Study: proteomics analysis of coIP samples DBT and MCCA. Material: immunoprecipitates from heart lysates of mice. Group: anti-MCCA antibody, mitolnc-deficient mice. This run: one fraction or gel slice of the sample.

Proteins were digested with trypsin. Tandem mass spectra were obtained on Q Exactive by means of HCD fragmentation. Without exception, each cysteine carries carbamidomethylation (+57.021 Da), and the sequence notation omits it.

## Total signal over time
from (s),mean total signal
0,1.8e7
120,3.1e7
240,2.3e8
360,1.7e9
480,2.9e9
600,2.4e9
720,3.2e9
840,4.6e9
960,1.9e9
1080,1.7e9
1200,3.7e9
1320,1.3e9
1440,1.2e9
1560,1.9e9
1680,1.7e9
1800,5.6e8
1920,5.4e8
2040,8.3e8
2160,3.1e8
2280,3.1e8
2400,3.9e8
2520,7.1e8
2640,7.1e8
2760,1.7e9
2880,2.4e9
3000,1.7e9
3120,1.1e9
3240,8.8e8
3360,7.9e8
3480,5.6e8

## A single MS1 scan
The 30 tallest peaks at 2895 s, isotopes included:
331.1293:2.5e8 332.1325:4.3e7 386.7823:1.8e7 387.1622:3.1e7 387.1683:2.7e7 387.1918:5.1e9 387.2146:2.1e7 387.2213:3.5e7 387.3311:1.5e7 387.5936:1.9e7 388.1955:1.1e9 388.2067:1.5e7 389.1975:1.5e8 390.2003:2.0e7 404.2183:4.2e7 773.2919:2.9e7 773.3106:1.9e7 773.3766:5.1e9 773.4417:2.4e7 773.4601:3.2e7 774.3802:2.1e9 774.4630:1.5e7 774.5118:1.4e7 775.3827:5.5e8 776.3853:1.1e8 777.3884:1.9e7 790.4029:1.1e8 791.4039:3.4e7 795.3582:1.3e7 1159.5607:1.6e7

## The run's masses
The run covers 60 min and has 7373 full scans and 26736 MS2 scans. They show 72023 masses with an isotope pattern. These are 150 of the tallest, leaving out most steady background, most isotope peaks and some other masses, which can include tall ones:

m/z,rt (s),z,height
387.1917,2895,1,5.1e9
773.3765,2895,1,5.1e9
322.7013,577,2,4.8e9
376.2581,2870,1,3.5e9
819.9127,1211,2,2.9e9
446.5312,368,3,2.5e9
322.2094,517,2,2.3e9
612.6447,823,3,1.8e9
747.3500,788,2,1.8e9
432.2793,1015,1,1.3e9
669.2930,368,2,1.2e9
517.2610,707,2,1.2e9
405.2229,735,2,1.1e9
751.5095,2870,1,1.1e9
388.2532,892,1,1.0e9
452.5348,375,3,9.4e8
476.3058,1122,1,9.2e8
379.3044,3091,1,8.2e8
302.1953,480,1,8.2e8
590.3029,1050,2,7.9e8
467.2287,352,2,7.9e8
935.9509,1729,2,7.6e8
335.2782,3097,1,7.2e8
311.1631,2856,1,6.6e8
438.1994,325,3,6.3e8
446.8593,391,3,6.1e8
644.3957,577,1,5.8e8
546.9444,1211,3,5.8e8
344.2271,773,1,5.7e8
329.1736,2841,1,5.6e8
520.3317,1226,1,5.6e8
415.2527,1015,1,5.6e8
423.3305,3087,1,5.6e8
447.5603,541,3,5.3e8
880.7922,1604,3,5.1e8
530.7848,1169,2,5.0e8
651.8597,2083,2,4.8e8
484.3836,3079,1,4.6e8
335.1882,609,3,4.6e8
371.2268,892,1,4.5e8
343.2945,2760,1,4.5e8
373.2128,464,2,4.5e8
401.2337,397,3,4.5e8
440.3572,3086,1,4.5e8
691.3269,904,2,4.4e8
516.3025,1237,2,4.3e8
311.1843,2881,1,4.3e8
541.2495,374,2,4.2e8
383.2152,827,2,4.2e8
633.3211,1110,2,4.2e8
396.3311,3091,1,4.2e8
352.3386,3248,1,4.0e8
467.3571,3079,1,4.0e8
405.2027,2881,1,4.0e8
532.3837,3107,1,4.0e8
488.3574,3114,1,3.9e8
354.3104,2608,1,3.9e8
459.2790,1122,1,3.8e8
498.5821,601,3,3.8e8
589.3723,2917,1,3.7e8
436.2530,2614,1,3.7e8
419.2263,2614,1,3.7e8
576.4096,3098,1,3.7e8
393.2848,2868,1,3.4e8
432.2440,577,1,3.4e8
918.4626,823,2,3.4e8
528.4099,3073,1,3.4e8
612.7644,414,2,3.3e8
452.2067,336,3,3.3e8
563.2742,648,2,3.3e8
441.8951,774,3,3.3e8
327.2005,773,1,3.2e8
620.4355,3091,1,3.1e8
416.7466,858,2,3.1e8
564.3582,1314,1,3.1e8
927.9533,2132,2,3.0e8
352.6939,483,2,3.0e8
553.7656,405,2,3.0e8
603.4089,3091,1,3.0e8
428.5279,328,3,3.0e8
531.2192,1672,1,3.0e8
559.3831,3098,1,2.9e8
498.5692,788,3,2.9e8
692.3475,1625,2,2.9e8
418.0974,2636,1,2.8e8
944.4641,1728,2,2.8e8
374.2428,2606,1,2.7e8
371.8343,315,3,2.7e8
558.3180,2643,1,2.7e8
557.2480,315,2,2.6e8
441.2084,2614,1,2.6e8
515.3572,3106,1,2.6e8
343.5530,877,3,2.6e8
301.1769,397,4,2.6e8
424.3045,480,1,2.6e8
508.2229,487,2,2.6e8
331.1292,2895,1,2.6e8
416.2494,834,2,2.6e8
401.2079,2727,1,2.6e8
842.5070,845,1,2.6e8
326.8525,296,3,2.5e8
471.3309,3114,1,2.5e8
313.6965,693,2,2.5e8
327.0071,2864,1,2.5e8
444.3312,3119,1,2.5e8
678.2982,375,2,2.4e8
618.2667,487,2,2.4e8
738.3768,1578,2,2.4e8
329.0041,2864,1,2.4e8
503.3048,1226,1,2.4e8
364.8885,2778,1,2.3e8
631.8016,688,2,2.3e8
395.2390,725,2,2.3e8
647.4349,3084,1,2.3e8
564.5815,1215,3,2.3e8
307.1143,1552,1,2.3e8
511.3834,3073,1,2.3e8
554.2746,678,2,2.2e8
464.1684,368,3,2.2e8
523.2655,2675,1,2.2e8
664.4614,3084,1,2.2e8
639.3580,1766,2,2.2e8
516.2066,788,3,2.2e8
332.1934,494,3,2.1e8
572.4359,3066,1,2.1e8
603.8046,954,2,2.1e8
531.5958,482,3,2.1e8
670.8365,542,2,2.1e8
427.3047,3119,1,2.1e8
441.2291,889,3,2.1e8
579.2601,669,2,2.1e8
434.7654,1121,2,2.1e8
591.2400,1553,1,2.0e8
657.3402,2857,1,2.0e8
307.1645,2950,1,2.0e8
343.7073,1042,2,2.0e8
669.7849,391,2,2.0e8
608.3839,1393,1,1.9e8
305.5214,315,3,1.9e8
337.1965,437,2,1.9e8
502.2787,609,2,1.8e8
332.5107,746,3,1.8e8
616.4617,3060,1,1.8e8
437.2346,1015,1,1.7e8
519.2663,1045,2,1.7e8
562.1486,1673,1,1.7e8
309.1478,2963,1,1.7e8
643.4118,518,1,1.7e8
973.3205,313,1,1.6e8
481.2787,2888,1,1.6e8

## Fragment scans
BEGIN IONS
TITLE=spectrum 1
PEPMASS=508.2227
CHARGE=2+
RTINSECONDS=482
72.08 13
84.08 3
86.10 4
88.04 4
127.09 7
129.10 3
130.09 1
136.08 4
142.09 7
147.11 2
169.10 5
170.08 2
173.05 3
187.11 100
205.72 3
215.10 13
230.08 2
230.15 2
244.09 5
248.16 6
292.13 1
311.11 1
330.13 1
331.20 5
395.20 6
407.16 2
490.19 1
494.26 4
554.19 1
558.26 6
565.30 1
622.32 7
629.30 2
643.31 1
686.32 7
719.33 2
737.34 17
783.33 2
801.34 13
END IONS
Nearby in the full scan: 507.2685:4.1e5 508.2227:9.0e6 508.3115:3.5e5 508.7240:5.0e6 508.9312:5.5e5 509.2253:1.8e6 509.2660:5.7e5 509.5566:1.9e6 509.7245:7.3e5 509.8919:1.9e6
Labelled peaks:
* 147.11 = y1 +K
* 248.16 = y2 +T
* 395.20 = y3 +M(+15.99)
* 558.26 = y4 +Y
* 629.30 = y5 +A
* 686.32 = y6 +G
* 801.34 = y7 +D
* 215.10 = b2 +DV
* 330.13 = b3 +D
* 129.10 = y1-18
* 130.09 = y1-17
* 230.15 = y2-18
* 331.20 = y3-64
* 494.26 = y4-64
* 565.30 = y5-64
* 622.32 = y6-64
* 737.34 = y7-64
* 783.33 = y7-18
* 88.04 = a1
* 187.11 = a2
* 173.05 = internal DG
* 244.09 = internal DGA
* 292.13 = internal GAY
* 311.11 = internal YM(+15.99)
* 407.16 = internal DGAY
* 72.08 = immonium V
* 84.08 = immonium K-17
* 136.08 = immonium Y
Assignment: DVDGAYM(+15.99)TK (99%)

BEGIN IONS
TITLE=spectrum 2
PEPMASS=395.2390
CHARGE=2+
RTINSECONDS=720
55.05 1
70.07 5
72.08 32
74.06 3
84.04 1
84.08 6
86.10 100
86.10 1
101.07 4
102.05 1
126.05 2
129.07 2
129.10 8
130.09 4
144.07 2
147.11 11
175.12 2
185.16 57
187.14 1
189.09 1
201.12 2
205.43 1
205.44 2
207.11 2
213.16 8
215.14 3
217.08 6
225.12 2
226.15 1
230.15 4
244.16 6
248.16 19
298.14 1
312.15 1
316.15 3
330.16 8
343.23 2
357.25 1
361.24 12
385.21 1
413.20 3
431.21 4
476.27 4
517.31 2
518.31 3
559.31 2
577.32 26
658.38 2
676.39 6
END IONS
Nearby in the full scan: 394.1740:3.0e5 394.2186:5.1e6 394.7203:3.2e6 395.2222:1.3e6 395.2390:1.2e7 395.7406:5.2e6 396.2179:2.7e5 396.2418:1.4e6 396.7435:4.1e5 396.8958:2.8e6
Labelled peaks:
* 147.11 = y1 +K
* 248.16 = y2 +T
* 361.24 = y3 +L
* 476.27 = y4 +D
* 577.32 = y5 +T
* 676.39 = y6 +V
* 213.16 = b2 +LV
* 129.10 = y1-18
* 130.09 = y1-17
* 230.15 = y2-18
* 343.23 = y3-18
* 559.31 = y5-18
* 658.38 = y6-18
* 185.16 = a2
* 187.14 = internal LT-28
* 189.09 = internal TD-28
* 201.12 = internal VT
* 215.14 = internal LT
* 217.08 = internal TD
* 298.14 = internal VTD-18
* 312.15 = internal TDL-18
* 316.15 = internal VTD
* 330.16 = internal TDL
* 431.21 = internal TDLT
* 72.08 = immonium V
* 74.06 = immonium T
* 84.08 = immonium K-17
* 86.10 = immonium L/I
Assignment: LVTDLTK (99%)

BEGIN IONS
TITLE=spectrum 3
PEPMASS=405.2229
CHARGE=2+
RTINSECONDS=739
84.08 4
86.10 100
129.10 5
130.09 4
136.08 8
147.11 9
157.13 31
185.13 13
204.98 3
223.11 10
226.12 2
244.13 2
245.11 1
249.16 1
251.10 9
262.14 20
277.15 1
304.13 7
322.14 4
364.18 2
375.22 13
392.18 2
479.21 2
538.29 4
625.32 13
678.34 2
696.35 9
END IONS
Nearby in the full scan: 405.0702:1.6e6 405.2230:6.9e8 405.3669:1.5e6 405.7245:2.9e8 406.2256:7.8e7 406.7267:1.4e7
Labelled peaks:
* 147.11 = y1 +K
* 262.14 = y2 +D
* 375.22 = y3 +L
* 538.29 = y4 +Y
* 625.32 = y5 +S
* 696.35 = y6 +A
* 185.13 = b2 +LA
* 129.10 = y1-18
* 130.09 = y1-17
* 244.13 = y2-18
* 245.11 = y2-17
* 678.34 = y6-18
* 157.13 = a2
* 223.11 = internal SY-28
* 249.16 = internal YL-28
* 251.10 = internal SY
* 277.15 = internal YL
* 304.13 = internal ASY-18
* 322.14 = internal ASY
* 364.18 = internal SYL
* 392.18 = internal YLD
* 479.21 = internal SYLD
* 84.08 = immonium K-17
* 86.10 = immonium L/I
* 136.08 = immonium Y
Assignment: LASYLDK (99%)

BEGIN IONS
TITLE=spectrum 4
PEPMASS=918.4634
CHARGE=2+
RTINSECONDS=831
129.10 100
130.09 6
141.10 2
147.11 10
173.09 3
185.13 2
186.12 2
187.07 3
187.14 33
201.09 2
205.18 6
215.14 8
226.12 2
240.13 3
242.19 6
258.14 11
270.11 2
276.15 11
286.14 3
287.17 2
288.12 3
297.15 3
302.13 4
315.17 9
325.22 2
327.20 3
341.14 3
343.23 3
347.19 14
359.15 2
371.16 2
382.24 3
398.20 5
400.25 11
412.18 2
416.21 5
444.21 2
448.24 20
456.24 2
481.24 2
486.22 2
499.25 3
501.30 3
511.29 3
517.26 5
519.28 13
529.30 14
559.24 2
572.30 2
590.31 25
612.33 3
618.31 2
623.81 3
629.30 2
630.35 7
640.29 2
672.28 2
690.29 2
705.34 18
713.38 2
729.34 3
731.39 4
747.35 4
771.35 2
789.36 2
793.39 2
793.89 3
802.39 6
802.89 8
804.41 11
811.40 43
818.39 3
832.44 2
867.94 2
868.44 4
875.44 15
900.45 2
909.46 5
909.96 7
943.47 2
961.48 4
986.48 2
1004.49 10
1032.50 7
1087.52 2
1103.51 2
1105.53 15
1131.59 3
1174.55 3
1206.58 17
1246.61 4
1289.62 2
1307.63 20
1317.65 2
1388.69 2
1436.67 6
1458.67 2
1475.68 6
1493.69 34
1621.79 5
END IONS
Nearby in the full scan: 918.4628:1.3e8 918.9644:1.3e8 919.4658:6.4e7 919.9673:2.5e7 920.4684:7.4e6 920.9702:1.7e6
Labelled peaks:
* 147.11 = y1 +K
* 276.15 = y2 +E
* 347.19 = y3 +A
* 448.24 = y4 +T
* 519.28 = y5 +A
* 590.31 = y6 +A
* 705.34 = y7 +D
* 804.41 = y8 +V
* 875.44 = y9 +A
* 1004.49 = y10 +E
* 1105.53 = y11 +T
* 1206.58 = y12 +T
* 1307.63 = y13 +T
* 1436.67 = y14 +E
* 1493.69 = y15 +G
* 747.35 = y15^2
* 1621.79 = y16 +K
* 811.40 = y16^2
* 867.94 = y17^2 +L
* 215.14 = b2 +TL
* 343.23 = b3 +K
* 400.25 = b4 +G
* 529.30 = b5 +E
* 630.35 = b6 +T
* 731.39 = b7 +T
* 832.44 = b8 +T
* 961.48 = b9 +E
* 481.24 = b9^2
* 1131.59 = b11 +AV
* 1246.61 = b12 +D
* 623.81 = b12^2
* 1317.65 = b13 +A
* 1388.69 = b14 +A
* 129.10 = y1-18
* 130.09 = y1-17
* 258.14 = y2-18
* 572.30 = y6-18
* 986.48 = y10-18
* 1087.52 = y11-18
* 1289.62 = y13-18
* 1475.68 = y15-18
* 802.39 = y16-18^2
* 325.22 = b3-18
* 382.24 = b4-18
* 511.29 = b5-18
* 612.33 = b6-18
* 713.38 = b7-18
* 943.47 = b9-18
* 187.14 = a2
* 501.30 = a5
* 909.46 = precursor-18^2
* 173.09 = internal AT
* 186.12 = internal KG
* 187.07 = internal GE
* 201.09 = internal EA
* 242.19 = internal LK
* 270.11 = internal GET-18
* 286.14 = internal AVD
* 288.12 = internal GET
* 297.15 = internal KGE-18
* 302.13 = internal TEA
* 315.17 = internal KGE
* 359.15 = internal DAAT
* 416.21 = internal KGET
* 802.89 = y16-18^2 M+1
* 868.44 = y17^2 M+1
* 909.96 = precursor-18^2 M+1
Assignment: TLKGETTTEAVDAATAEK (99%)

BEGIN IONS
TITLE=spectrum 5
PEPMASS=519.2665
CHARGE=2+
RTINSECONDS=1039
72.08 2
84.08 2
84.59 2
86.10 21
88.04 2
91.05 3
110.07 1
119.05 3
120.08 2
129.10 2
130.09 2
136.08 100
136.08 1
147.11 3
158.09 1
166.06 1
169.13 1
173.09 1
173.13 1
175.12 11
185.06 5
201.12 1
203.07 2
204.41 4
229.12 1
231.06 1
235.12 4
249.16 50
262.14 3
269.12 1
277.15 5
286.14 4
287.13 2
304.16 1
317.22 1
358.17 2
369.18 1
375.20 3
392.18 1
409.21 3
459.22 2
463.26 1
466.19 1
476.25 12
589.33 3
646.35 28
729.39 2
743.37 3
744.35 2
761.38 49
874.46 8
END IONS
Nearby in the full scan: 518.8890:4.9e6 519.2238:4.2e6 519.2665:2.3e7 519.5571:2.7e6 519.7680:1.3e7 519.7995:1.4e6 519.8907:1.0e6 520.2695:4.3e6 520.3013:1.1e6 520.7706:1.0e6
Labelled peaks:
* 175.12 = y1 +R
* 304.16 = y2 +E
* 375.20 = y3 +A
* 476.25 = y4 +T
* 589.33 = y5 +L
* 646.35 = y6 +G
* 761.38 = y7 +D
* 874.46 = y8 +L
* 277.15 = b2 +YL
* 392.18 = b3 +D
* 158.09 = y1-17
* 287.13 = y2-17
* 358.17 = y3-17
* 459.22 = y4-17
* 743.37 = y7-18
* 744.35 = y7-17
* 249.16 = a2
* 173.09 = internal TA
* 201.12 = internal LD-28
* 229.12 = internal LD
* 286.14 = internal LDG
* 86.10 = immonium L/I
* 88.04 = immonium D
* 136.08 = immonium Y
Assignment: YLDGLTAER (99%)

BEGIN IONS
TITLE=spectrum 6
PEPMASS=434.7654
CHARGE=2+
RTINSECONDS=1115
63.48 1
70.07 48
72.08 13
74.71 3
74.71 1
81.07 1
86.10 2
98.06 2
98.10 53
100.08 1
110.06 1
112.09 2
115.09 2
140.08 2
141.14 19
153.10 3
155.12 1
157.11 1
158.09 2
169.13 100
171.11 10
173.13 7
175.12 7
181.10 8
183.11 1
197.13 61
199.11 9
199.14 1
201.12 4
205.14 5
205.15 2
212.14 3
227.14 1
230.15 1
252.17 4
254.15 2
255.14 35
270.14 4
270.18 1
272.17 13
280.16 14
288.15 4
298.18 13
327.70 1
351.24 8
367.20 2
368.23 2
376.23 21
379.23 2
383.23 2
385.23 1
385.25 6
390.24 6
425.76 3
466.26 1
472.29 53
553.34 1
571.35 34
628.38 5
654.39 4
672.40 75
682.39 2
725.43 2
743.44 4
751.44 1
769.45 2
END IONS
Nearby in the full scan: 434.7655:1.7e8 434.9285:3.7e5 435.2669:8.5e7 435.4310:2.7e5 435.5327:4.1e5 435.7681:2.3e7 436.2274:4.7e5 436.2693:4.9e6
Labelled peaks:
* 175.12 = y1 +R
* 272.17 = y2 +P
* 385.25 = y3 +L
* 472.29 = y4 +S
* 571.35 = y5 +V
* 672.40 = y6 +T
* 743.44 = y7 +A
* 197.13 = b2 +(+26.02)-VA
* 298.18 = b3 +T
* 157.11 = y1-18
* 158.09 = y1-17
* 255.14 = y2-17
* 368.23 = y3-17
* 553.34 = y5-18
* 654.39 = y6-18
* 327.70 = y6-18^2
* 725.43 = y7-18
* 280.16 = b3-18
* 379.23 = b4-18
* 466.26 = b5-18
* 98.10 = a1
* 169.13 = a2
* 270.18 = a3
* 425.76 = precursor-18^2
* 173.13 = internal TV-28
* 183.11 = internal TV-18
* 201.12 = internal TV
* 270.14 = internal TVS-18
* 288.15 = internal TVS
* 70.07 = immonium P
* 72.08 = immonium V
* 86.10 = immonium L/I
* 112.09 = immonium R-17
Assignment: (+26.02)-VATVSLPR (70%)

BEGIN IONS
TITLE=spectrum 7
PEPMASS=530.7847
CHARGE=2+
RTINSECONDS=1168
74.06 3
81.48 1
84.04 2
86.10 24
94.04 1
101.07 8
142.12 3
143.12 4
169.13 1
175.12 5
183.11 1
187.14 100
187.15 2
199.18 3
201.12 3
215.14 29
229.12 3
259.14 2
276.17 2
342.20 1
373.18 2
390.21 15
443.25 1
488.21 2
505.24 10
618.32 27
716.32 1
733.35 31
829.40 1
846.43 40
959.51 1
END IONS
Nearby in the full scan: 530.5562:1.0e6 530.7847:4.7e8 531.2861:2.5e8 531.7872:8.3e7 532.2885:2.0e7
Labelled peaks:
* 175.12 = y1 +R
* 276.17 = y2 +T
* 390.21 = y3 +N
* 505.24 = y4 +D
* 618.32 = y5 +I
* 733.35 = y6 +D
* 846.43 = y7 +L
* 959.51 = y8 +L
* 215.14 = b2 +TL
* 443.25 = b4 +LD
* 259.14 = y2-17
* 373.18 = y3-17
* 488.21 = y4-17
* 716.32 = y6-17
* 829.40 = y7-17
* 74.06 = a1
* 187.14 = a2
* 201.12 = internal LD-28
* 229.12 = internal LD
* 342.20 = internal LLD
* 86.10 = immonium L/I
Assignment: TLLDIDNTR (99%)

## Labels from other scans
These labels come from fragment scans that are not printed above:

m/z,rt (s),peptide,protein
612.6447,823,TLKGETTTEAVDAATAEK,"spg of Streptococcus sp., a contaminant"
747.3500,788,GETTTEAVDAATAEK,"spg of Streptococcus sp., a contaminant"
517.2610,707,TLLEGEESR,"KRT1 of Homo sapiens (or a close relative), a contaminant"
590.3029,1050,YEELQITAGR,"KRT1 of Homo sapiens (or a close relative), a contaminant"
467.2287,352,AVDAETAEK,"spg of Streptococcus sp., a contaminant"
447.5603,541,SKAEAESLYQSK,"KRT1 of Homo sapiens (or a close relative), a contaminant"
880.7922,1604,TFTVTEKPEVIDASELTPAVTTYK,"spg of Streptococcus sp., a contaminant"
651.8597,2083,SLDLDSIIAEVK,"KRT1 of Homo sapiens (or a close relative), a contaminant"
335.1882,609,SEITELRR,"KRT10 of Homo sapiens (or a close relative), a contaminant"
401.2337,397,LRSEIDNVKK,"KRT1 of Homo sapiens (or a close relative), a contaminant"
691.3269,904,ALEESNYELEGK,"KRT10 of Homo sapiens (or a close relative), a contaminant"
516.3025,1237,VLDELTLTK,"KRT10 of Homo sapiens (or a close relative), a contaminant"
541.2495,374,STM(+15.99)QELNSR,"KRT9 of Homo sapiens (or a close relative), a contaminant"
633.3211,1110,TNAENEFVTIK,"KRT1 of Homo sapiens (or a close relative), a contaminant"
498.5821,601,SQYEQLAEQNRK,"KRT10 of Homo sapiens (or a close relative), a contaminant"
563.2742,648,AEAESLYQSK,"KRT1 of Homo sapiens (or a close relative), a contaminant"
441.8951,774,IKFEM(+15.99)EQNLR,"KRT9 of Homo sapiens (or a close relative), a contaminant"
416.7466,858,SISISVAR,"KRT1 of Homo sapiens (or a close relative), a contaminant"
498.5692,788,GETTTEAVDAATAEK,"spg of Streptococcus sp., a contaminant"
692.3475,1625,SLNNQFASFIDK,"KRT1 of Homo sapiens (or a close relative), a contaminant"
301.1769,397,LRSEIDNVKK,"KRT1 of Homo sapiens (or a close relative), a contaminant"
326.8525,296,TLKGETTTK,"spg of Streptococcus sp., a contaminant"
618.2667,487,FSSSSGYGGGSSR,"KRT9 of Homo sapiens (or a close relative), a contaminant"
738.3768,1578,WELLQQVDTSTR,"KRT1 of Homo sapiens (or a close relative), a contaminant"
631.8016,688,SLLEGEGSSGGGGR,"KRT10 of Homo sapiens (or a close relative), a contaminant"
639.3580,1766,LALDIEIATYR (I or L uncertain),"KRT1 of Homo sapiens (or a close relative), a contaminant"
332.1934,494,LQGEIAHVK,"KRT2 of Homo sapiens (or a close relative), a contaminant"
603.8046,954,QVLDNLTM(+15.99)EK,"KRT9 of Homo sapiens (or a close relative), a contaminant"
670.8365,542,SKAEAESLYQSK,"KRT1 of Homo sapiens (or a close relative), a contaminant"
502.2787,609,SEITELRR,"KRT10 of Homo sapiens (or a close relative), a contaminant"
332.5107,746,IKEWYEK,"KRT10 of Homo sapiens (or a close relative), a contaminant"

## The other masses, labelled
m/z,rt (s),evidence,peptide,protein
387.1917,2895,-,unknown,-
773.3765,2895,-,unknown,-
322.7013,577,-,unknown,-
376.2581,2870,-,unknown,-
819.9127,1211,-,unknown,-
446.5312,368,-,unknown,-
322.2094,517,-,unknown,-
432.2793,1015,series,"likely an ethoxylated polymer, one of a series 44.026 Da apart in neutral mass",-
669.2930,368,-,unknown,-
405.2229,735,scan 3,LASYLDK,"KRT10 of Homo sapiens (or a close relative), a contaminant"
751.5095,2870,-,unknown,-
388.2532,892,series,"likely an ethoxylated polymer, one of a series 44.026 Da apart in neutral mass",-
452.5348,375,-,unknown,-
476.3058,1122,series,"likely an ethoxylated polymer, one of a series 44.026 Da apart in neutral mass",-
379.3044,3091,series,"likely an ethoxylated polymer, one of a series 44.026 Da apart in neutral mass",-
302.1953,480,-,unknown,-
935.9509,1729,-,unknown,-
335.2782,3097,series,"likely an ethoxylated polymer, one of a series 44.026 Da apart in neutral mass",-
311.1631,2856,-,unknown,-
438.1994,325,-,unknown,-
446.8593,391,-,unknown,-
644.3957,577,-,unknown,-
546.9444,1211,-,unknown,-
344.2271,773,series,"likely an ethoxylated polymer, one of a series 44.026 Da apart in neutral mass",-
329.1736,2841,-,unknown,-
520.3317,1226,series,"likely an ethoxylated polymer, one of a series 44.026 Da apart in neutral mass",-
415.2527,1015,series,"likely an ethoxylated polymer, one of a series 44.026 Da apart in neutral mass",-
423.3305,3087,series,"likely an ethoxylated polymer, one of a series 44.026 Da apart in neutral mass",-
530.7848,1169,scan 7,TLLDIDNTR,"KRT9 of Homo sapiens (or a close relative), a contaminant"
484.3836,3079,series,"likely an ethoxylated polymer, one of a series 44.026 Da apart in neutral mass",-
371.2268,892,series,"likely an ethoxylated polymer, one of a series 44.026 Da apart in neutral mass",-
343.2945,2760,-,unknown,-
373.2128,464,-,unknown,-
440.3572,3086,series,"likely an ethoxylated polymer, one of a series 44.026 Da apart in neutral mass",-
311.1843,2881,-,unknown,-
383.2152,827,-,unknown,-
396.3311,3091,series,"likely an ethoxylated polymer, one of a series 44.026 Da apart in neutral mass",-
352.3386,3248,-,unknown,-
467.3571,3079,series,"likely an ethoxylated polymer, one of a series 44.026 Da apart in neutral mass",-
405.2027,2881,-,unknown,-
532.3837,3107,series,"likely an ethoxylated polymer, one of a series 44.026 Da apart in neutral mass",-
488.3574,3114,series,"likely an ethoxylated polymer, one of a series 44.026 Da apart in neutral mass",-
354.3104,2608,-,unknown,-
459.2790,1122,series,"likely an ethoxylated polymer, one of a series 44.026 Da apart in neutral mass",-
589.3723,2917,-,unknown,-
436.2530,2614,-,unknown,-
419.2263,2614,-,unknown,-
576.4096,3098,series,"likely an ethoxylated polymer, one of a series 44.026 Da apart in neutral mass",-
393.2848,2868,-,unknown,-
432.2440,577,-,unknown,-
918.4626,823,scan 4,TLKGETTTEAVDAATAEK,"spg of Streptococcus sp., a contaminant"
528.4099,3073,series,"likely an ethoxylated polymer, one of a series 44.026 Da apart in neutral mass",-
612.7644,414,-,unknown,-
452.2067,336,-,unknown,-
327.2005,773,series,"likely an ethoxylated polymer, one of a series 44.026 Da apart in neutral mass",-
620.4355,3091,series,"likely an ethoxylated polymer, one of a series 44.026 Da apart in neutral mass",-
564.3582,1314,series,"likely an ethoxylated polymer, one of a series 44.026 Da apart in neutral mass",-
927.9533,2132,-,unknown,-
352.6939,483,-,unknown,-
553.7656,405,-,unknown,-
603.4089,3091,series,"likely an ethoxylated polymer, one of a series 44.026 Da apart in neutral mass",-
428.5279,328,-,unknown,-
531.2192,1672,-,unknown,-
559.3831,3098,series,"likely an ethoxylated polymer, one of a series 44.026 Da apart in neutral mass",-
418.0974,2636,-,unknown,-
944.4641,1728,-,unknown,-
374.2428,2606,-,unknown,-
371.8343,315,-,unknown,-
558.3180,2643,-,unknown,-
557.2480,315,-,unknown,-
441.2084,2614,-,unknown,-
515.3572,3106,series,"likely an ethoxylated polymer, one of a series 44.026 Da apart in neutral mass",-
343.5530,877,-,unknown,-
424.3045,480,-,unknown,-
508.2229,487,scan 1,DVDGAYM(+15.99)TK,"KRT1 of Homo sapiens (or a close relative), a contaminant"
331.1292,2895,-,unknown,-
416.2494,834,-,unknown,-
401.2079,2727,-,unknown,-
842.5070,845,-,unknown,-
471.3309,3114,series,"likely an ethoxylated polymer, one of a series 44.026 Da apart in neutral mass",-
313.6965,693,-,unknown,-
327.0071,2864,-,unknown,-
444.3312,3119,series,"likely an ethoxylated polymer, one of a series 44.026 Da apart in neutral mass",-
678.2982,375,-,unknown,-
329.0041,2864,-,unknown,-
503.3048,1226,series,"likely an ethoxylated polymer, one of a series 44.026 Da apart in neutral mass",-
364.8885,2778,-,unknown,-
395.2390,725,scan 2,LVTDLTK,"ALB of Bos taurus, a contaminant"
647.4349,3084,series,"likely an ethoxylated polymer, one of a series 44.026 Da apart in neutral mass",-
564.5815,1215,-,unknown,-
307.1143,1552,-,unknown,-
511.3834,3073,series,"likely an ethoxylated polymer, one of a series 44.026 Da apart in neutral mass",-
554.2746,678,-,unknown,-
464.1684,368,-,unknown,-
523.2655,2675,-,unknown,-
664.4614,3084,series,"likely an ethoxylated polymer, one of a series 44.026 Da apart in neutral mass",-
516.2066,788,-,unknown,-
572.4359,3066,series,"likely an ethoxylated polymer, one of a series 44.026 Da apart in neutral mass",-
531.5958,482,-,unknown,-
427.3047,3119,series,"likely an ethoxylated polymer, one of a series 44.026 Da apart in neutral mass",-
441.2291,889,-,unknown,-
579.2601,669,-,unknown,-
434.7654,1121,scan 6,(+26.02)-VATVSLPR (uncertain),"Trypsin (P00761) of Sus scrofa, a contaminant, if the peptide is right"
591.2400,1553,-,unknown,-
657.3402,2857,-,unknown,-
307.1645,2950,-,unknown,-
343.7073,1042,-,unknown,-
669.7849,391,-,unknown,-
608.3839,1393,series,"likely an ethoxylated polymer, one of a series 44.026 Da apart in neutral mass",-
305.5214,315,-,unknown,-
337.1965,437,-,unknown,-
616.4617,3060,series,"likely an ethoxylated polymer, one of a series 44.026 Da apart in neutral mass",-
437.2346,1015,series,"likely an ethoxylated polymer, one of a series 44.026 Da apart in neutral mass",-
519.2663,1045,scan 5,YLDGLTAER,"KRT2 of Homo sapiens (or a close relative), a contaminant"
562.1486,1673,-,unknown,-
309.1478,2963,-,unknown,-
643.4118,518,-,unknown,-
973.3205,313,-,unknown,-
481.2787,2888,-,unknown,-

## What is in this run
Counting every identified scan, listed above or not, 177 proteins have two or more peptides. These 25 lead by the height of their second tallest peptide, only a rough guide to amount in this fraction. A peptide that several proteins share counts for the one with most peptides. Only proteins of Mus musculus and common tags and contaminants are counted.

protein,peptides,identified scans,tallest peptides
"Immunoglobulin G-binding protein G (spg, P06654, Streptococcus sp.), a common contaminant",59,251,1.8e9 1.8e9 7.9e8
"Keratin, type II cytoskeletal 1 (KRT1, P04264, Homo sapiens), a common contaminant",108,437,1.2e9 9.7e8 8.9e8
"Keratin, type I cytoskeletal 10 (KRT10, P13645, Homo sapiens), a common contaminant",46,157,1.1e9 7.8e8 4.6e8
"Keratin, type I cytoskeletal 9 (KRT9, P35527, Homo sapiens), a common contaminant",46,180,5.0e8 4.2e8 3.3e8
"Keratin, type II cytoskeletal 2 epidermal (KRT2, P35908, Homo sapiens), a common contaminant",49,109,3.4e8 2.1e8 1.9e8
"Albumin (ALB, P02769, Bos taurus), a common contaminant",42,97,2.3e8 1.5e8 1.4e8
"Myosin-6 (Myh6, Q02566)",148,351,1.3e8 1.2e8 1.2e8
"Basement membrane-specific heparan sulfate proteoglycan core protein (Hspg2, Q05793)",114,181,9.3e7 9.3e7 4.1e7
"Trypsin (P00761, Sus scrofa), a common contaminant",9,67,5.9e9 7.3e7 1.9e7
"Keratin, type II cytoskeletal 5 (KRT5, P13647, Homo sapiens), a common contaminant",33,65,8.3e7 7.0e7 6.1e7
"Keratin, type I cytoskeletal 14 (KRT14, P02533, Homo sapiens), a common contaminant",26,56,7.2e7 5.4e7 4.8e7
"Titin (Ttn, A2ASS6)",1101,1552,5.9e7 5.3e7 4.7e7
"Collagen alpha-1(I) chain (Col1a1, P11087)",22,36,5.9e7 4.9e7 3.7e7
"Laminin subunit alpha-2 (Lama2, Q60675)",73,98,5.5e7 3.9e7 3.5e7
"Methylcrotonoyl-CoA carboxylase subunit alpha, mitochondrial (Mccc1, Q99MR8)",40,78,4.3e7 3.6e7 3.3e7
"Collagen alpha-2(IV) chain (Col4a2, P08122)",18,24,3.4e7 3.4e7 3.1e7
"Collagen alpha-1(III) chain (Col3a1, P08121)",20,23,4.6e7 3.1e7 2.3e7
"Collagen alpha-1(IV) chain (Col4a1, P02463)",8,13,4.8e7 2.6e7 1.6e7
"ADP/ATP translocase 1 (Slc25a4, P48962)",16,20,5.4e7 2.2e7 1.9e7
"Desmoplakin (Dsp, E9Q557)",125,154,9.8e7 2.0e7 2.0e7
"Laminin subunit gamma-1 (Lamc1, P02468)",39,50,2.1e7 1.9e7 1.3e7
"ATP synthase F(1) complex subunit alpha, mitochondrial (Atp5f1a, Q03265)",24,30,2.0e7 1.6e7 1.6e7
"Beta-casein (CSN2, P02666, Bos taurus), a common contaminant",3,3,2.5e7 1.6e7 1.8e6
"Spectrin alpha chain, non-erythrocytic 1 (Sptan1, P16546)",88,113,1.6e7 1.5e7 1.4e7
"Glyceraldehyde-3-phosphate dehydrogenase (Gapdh, P16858)",9,11,1.7e7 1.5e7 6.0e6